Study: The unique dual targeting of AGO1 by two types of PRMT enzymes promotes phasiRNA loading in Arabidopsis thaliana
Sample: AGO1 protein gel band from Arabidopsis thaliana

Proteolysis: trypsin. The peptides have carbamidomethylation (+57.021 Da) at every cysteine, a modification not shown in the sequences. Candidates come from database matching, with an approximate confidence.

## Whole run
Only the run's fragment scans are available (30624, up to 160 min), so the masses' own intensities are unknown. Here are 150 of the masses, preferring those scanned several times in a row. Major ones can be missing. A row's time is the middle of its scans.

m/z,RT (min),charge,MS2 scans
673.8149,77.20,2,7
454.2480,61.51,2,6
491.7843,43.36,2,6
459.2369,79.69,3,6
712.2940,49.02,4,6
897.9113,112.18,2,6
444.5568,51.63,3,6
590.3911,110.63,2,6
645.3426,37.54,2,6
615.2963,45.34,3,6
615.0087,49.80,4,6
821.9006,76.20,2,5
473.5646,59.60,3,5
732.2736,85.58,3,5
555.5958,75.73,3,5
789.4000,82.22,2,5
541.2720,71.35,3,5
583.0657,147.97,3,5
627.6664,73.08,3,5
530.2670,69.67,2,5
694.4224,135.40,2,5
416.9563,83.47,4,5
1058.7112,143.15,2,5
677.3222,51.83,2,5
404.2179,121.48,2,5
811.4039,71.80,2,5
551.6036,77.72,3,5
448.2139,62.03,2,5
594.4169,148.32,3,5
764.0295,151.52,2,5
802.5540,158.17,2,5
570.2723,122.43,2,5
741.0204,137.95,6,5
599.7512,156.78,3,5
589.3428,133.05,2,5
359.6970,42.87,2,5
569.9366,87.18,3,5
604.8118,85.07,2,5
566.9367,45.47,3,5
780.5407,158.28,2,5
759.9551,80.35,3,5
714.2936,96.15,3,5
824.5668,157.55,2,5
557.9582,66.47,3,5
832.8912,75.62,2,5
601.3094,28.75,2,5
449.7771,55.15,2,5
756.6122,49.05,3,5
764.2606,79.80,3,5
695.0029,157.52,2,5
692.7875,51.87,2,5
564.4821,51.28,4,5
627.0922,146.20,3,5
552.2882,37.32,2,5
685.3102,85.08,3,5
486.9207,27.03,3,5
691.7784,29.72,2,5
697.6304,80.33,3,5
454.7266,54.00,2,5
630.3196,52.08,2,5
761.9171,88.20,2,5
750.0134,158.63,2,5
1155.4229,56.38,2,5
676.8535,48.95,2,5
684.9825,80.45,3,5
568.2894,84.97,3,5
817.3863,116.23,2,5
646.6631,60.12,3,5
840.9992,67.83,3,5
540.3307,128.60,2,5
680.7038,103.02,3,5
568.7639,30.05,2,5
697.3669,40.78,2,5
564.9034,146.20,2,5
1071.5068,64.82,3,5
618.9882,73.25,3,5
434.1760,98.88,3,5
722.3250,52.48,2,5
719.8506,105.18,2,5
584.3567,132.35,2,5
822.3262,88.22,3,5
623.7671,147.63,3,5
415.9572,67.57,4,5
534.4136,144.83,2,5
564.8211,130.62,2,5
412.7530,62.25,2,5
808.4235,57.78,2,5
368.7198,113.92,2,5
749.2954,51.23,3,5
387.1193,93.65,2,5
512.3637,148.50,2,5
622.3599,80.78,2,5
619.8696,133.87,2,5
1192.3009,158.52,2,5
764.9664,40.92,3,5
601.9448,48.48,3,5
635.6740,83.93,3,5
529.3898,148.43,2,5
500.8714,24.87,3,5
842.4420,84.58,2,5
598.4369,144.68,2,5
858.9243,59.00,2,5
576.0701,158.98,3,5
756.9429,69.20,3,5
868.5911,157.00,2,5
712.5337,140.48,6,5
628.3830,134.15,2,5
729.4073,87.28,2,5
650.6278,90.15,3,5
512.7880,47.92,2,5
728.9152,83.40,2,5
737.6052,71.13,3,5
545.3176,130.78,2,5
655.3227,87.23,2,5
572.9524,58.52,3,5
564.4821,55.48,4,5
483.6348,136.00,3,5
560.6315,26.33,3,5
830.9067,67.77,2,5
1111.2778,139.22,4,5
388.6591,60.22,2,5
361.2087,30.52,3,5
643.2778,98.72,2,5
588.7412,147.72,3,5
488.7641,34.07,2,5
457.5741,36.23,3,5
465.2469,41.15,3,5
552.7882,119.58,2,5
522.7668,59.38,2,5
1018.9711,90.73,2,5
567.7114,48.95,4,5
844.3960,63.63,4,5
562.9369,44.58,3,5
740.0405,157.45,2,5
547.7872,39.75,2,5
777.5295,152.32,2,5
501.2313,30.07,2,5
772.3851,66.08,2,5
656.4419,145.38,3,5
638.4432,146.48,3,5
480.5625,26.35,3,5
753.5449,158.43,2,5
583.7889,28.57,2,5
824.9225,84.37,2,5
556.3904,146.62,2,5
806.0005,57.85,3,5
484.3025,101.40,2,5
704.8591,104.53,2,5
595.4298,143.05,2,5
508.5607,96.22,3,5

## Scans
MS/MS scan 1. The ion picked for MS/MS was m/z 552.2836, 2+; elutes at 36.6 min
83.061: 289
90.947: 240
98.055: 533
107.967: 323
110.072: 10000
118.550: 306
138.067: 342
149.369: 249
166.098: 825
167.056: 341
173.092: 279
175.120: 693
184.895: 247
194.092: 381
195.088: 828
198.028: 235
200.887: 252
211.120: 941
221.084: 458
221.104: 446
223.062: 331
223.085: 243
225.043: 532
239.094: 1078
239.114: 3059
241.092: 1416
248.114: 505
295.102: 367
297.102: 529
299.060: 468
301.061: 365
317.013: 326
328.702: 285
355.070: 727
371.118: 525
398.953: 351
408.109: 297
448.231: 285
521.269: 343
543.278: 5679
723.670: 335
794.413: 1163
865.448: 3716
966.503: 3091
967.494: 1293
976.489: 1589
Assignment: HTAGSVYNVR - strong
From: Probable RNA helicase SDE3 (SDE3, Q8GYD9)
Explained peaks:
mz,ion
110.072,imm(H)
173.092,internal-TA
175.120,y1
211.120,a2
221.104,b2-H2O
239.114,b2
543.278,precursor-H2O(2+)
794.413,y7
865.448,y8
966.503,y9

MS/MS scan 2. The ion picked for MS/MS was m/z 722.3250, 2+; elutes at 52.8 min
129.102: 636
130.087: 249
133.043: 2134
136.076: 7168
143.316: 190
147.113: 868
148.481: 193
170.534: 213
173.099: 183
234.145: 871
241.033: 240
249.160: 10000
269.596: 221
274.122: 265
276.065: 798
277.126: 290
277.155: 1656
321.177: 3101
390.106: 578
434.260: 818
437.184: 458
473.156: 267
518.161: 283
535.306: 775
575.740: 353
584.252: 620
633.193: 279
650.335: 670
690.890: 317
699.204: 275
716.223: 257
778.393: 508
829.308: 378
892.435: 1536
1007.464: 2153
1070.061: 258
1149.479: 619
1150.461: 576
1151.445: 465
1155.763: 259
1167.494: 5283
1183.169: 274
Assignment: YICDNQDTISSK - very strong
From: Albumin (ALB, P02769, Bos taurus), a common contaminant
Explained peaks:
mz,ion
129.102,y1-H2O
130.087,y1-NH3
133.043,imm(C(cam))
136.076,imm(Y)
147.113,y1
234.145,y2
249.160,a2
274.122,internal-IC
276.065,internal-CD
277.155,b2
321.177,y3
390.106,internal-CDN
434.260,y4
437.184,b3
535.306,y5
575.740,y10-NH3(2+)
584.252,y10(2+)
650.335,y6
778.393,y7
892.435,y8
1007.464,y9
1149.479,y10-H2O
1150.461,y10-NH3
1167.494,y10

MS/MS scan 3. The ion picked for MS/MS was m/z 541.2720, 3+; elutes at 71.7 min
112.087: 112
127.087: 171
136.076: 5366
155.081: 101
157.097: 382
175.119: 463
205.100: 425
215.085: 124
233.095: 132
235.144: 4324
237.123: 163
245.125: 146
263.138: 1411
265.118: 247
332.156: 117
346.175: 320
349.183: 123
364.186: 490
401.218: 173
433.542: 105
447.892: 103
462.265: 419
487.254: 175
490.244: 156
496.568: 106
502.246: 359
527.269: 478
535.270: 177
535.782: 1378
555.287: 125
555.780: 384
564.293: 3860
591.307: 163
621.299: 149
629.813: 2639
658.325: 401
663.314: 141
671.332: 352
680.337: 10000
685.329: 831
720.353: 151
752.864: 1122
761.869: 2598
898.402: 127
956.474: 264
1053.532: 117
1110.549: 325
Assignment: VYTMGPPREELSSR - very strong
Explained peaks:
mz,ion
112.087,imm(R-NH3)
127.087,internal-GP-CO
136.076,imm(Y)
155.081,internal-GP
175.119,y1
205.100,internal-TM-CO
215.085,internal-TM-H2O
233.095,internal-TM
235.144,a2
237.123,internal-YT-CO
245.125,b2-H2O
263.138,b2
265.118,internal-YT
332.156,y3-NH3
346.175,b3-H2O
349.183,y3
364.186,b3
462.265,y4
487.254,y8(2+)
527.269,y9-NH3(2+)
535.270,precursor-H2O(3+)
535.782,y9(2+)
555.287,y10-H2O(2+)
555.780,y10-NH3(2+)
564.293,y10(2+)
591.307,y5
621.299,y11-NH3(2+)
629.813,y11(2+)
671.332,y12-H2O(2+)
680.337,y12(2+)
720.353,y6
752.864,y13-H2O(2+)
761.869,y13(2+)
956.474,y8-NH3
1053.532,y9-NH3
1110.549,y10-NH3

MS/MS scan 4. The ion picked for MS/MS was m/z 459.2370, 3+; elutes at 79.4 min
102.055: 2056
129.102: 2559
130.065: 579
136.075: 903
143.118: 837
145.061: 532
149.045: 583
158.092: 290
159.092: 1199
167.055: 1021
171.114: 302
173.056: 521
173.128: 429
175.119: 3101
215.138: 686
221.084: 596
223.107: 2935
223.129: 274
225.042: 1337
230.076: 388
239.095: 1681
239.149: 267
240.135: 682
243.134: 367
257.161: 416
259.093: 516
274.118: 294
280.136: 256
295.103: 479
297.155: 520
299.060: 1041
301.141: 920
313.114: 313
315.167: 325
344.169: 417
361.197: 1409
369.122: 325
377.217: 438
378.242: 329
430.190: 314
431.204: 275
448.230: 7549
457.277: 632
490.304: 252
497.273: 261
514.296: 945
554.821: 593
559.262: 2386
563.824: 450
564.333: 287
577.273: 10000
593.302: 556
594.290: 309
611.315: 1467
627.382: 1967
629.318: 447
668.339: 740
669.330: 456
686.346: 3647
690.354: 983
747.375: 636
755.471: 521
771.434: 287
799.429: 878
Assignment: KQSLGDGLESWR - very strong
From: Protein argonaute 1 (AGO1, O04379)
Explained peaks:
mz,ion
102.055,imm(E)
143.118,internal-LG-CO
145.061,internal-GD-CO
158.092,y1-NH3
159.092,imm(W)
171.114,internal-LG
173.056,internal-GD
175.119,y1
215.138,internal-LE-CO
230.076,internal-GDG
239.149,b2-H2O
240.135,b2-NH3
243.134,internal-LE
257.161,b2
274.118,internal-SW
280.136,y4-H2O(2+)
315.167,b6(2+)
344.169,y2-NH3
361.197,y2
431.204,y3-NH3
448.230,y3
457.277,b4
497.273,b5-NH3
514.296,b5
559.262,y4-H2O
577.273,y4
611.315,b6-H2O
668.339,b7-H2O
686.346,b7
690.354,y5
747.375,y6
771.434,a8
799.429,b8

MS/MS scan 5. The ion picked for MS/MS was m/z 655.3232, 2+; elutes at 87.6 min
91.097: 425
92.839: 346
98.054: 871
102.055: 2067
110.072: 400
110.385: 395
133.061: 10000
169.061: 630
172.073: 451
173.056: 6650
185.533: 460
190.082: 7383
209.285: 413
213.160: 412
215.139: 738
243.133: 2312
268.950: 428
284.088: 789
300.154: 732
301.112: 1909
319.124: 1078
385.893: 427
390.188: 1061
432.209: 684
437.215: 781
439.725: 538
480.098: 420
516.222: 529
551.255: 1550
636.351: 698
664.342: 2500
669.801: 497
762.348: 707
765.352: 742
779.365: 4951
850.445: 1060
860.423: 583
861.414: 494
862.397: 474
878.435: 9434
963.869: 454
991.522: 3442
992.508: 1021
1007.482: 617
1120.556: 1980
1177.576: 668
Assignment: LGEHNIDVLEGN - very strong
From: Trypsin (P00761, Sus scrofa), a common contaminant
Explained peaks:
mz,ion
102.055,imm(E)
110.072,imm(H)
133.061,y1
172.073,y2-H2O
173.056,y2-NH3
190.082,y2
213.160,internal-VL
215.139,internal-LE-CO
243.133,internal-LE
300.154,b3
301.112,y3-H2O
319.124,y3
390.188,b7(2+)
432.209,y4
437.215,b4
439.725,b8(2+)
551.255,b5
664.342,b6
762.348,b7-NH3
779.365,b7
850.445,a8
860.423,b8-H2O
861.414,b8-NH3
878.435,b8
991.522,b9
1120.556,b10
1177.576,b11

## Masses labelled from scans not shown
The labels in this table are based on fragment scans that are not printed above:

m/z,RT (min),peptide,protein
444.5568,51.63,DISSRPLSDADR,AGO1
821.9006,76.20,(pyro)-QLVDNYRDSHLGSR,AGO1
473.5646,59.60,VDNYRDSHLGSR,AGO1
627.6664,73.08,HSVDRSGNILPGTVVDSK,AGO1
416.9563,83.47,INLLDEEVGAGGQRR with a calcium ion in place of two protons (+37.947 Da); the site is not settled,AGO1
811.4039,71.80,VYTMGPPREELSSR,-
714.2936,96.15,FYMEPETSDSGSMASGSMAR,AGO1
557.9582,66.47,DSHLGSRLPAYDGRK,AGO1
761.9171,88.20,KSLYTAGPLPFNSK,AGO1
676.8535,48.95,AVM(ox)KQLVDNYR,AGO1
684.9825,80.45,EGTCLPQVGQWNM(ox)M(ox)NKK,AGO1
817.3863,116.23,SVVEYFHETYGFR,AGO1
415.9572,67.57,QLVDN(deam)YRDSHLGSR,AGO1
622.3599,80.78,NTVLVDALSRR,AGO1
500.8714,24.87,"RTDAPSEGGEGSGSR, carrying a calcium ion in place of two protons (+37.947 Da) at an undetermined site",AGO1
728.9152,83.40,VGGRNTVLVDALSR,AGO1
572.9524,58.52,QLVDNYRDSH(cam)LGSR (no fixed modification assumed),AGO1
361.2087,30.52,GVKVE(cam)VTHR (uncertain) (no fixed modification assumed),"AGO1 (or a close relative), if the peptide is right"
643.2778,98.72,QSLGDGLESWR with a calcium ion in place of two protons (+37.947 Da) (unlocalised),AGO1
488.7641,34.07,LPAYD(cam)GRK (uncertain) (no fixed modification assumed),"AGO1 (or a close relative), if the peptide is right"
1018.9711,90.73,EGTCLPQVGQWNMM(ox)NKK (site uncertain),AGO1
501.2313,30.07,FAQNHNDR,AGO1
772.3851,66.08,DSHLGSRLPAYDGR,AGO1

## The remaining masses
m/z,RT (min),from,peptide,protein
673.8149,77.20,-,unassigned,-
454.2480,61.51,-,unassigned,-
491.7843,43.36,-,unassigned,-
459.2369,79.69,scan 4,KQSLGDGLESWR,AGO1
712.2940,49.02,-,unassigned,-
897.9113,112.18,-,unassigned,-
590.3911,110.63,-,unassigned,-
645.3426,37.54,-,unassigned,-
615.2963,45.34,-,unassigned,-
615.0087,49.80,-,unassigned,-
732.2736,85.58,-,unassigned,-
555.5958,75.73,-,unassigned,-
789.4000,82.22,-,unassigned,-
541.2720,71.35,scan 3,VYTMGPPREELSSR,-
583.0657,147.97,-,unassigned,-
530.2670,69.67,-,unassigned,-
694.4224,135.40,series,"likely a PEG-type polymer or detergent, in a series with steps of C2H4O",-
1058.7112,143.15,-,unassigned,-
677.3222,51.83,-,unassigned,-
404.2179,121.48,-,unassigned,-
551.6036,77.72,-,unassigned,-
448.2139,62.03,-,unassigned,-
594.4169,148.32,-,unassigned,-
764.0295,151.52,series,"likely a PEG-type polymer or detergent, in a series with steps of C2H4O",-
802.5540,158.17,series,"likely a PEG-type polymer or detergent, in a series with steps of C2H4O",-
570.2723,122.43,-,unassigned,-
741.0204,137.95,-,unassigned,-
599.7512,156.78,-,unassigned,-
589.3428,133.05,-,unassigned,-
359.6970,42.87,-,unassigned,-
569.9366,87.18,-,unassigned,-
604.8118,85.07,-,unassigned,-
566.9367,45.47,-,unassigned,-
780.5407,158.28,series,"likely a PEG-type polymer or detergent, in a series with steps of C2H4O",-
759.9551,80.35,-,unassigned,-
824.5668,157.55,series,"likely a PEG-type polymer or detergent, in a series with steps of C2H4O",-
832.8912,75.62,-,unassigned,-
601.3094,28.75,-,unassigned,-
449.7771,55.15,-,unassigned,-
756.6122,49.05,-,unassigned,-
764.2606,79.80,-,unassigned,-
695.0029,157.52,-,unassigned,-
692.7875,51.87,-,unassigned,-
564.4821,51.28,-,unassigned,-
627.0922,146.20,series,"likely a PEG-type polymer or detergent, in a series with steps of C2H4O",-
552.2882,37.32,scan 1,HTAGSVYNVR,SDE3
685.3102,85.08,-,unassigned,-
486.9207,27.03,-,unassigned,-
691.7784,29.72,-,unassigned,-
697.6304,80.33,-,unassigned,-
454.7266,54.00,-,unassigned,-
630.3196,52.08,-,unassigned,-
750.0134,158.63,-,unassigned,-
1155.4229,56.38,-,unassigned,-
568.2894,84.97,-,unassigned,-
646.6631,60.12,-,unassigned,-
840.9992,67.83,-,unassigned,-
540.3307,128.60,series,"likely a PEG-type polymer or detergent, in a series with steps of C2H4O",-
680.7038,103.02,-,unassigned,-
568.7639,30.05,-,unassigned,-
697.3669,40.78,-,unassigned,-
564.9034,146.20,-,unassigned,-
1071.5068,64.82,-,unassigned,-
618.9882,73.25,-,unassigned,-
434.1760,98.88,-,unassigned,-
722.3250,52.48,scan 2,YICDNQDTISSK,"ALB of Bos taurus, a contaminant"
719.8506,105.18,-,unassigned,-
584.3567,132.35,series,"likely a PEG-type polymer or detergent, in a series with steps of C2H4O",-
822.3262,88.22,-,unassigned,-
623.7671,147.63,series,"likely a PEG-type polymer or detergent, in a series with steps of C2H4O",-
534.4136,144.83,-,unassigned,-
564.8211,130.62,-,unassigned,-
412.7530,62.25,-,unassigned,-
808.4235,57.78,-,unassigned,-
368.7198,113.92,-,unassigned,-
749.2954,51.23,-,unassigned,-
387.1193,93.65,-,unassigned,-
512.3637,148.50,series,"likely a PEG-type polymer or detergent, in a series with steps of C2H4O",-
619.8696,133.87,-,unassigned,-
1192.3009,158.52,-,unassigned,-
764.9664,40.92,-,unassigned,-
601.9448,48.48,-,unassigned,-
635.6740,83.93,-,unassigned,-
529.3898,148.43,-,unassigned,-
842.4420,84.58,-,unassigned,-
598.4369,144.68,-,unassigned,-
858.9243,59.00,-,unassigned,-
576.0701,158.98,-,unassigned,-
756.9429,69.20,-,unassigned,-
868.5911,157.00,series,"likely a PEG-type polymer or detergent, in a series with steps of C2H4O",-
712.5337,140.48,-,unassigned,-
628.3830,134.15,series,"likely a PEG-type polymer or detergent, in a series with steps of C2H4O",-
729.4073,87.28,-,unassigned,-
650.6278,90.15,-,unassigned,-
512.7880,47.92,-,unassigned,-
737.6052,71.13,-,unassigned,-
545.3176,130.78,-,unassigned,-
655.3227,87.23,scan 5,LGEHNIDVLEGN,"Trypsin (P00761) of Sus scrofa, a contaminant"
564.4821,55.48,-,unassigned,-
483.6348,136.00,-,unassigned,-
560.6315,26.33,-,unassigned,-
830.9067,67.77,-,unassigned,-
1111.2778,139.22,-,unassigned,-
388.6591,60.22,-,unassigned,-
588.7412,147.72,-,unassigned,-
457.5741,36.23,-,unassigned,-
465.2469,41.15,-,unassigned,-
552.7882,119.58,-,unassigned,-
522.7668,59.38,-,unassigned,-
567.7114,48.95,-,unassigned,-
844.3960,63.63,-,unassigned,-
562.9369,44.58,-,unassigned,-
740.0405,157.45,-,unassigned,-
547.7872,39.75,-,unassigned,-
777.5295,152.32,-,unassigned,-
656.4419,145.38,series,"likely a PEG-type polymer or detergent, in a series with steps of C2H4O",-
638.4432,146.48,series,"likely a PEG-type polymer or detergent, in a series with steps of C2H4O",-
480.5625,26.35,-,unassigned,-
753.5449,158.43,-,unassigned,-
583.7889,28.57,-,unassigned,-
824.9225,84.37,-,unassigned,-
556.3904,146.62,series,"likely a PEG-type polymer or detergent, in a series with steps of C2H4O",-
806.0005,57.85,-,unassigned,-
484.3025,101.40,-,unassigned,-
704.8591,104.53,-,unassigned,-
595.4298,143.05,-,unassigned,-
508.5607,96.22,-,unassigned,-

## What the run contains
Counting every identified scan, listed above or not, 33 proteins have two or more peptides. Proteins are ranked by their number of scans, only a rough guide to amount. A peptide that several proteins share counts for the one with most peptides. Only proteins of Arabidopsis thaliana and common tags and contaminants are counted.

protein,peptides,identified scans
"Protein argonaute 1 (AGO1, O04379)",115,2162
"Trypsin (P00761, Sus scrofa), a common contaminant",11,93
"Protein argonaute 5 (AGO5, Q9SJK3)",2,37
"Tripeptidyl-peptidase 2 (TPP2, F4JVN6)",16,28
"Clustered mitochondria protein (FMT, F4J5S1)",14,28
"Keratin, type II cytoskeletal 1 (KRT1, P04264, Homo sapiens), a common contaminant",13,25
"Probable RNA helicase SDE3 (SDE3, Q8GYD9)",12,25
"Keratin, type I cytoskeletal 10 (KRT10, P13645, Homo sapiens), a common contaminant",14,24
"Ribonuclease TUDOR 2 (TSN2, Q9FLT0)",12,21
"Keratin, type I cytoskeletal 9 (KRT9, P35527, Homo sapiens), a common contaminant",10,19
"Leucine--tRNA ligase, cytoplasmic (At1g09620, F4I116)",6,12
"110 kDa U5 small nuclear ribonucleoprotein component CLO (CLO, Q9LNC5)",6,11
"Protein TIC110, chloroplastic (TIC110, Q8LPR9)",6,10
"Ubiquitin C-terminal hydrolase 13 (UBP13, Q84WU2)",6,8
"Ubiquitin-ribosomal protein eL40z fusion protein (RPL40A, B9DHA6) (or a close relative)",2,8
"Clathrin heavy chain 1 (CHC1, Q0WNJ6)",7,7
"Keratin, type II cytoskeletal 2 epidermal (KRT2, P35908, Homo sapiens), a common contaminant",5,6
"26S proteasome non-ATPase regulatory subunit 1 homolog A (RPN2A, O48844)",3,6
"Ubiquitin-activating enzyme E1 1 (UBA1, P93028)",4,4
"Protein transport protein SEC24 A (SEC24A, Q9SFU0)",4,4
"Keratin, type II cytoskeletal 5 (KRT5, P13647, Homo sapiens), a common contaminant",4,4
"Myrosinase 2 (TGG2, Q9C5C2)",3,4
"Regulator of nonsense transcripts 1 homolog (UPF1, Q9FJR0)",3,4
"Eukaryotic translation initiation factor 3 subunit A (TIF3A1, Q9LD55)",3,4
"Ribonuclease TUDOR 1 (TSN1, Q8VZG7)",3,4
"Villin-2 (VLN2, O81644)",2,4
"Lipoxygenase 2, chloroplastic (LOX2, P38418)",3,3
"Sucrose-phosphate synthase 1 (SPS1, Q94BT0)",3,3
"Albumin (ALB, P02768, Homo sapiens), a common contaminant",2,3
"Phytochrome E (PHYE, P42498)",2,2
"Receptor-like protein kinase FERONIA (FER, Q9SCZ4)",2,2
"Albumin (ALB, P02769, Bos taurus), a common contaminant",2,2
"Hornerin (HRNR, Q86YZ3, Homo sapiens), a common contaminant",2,2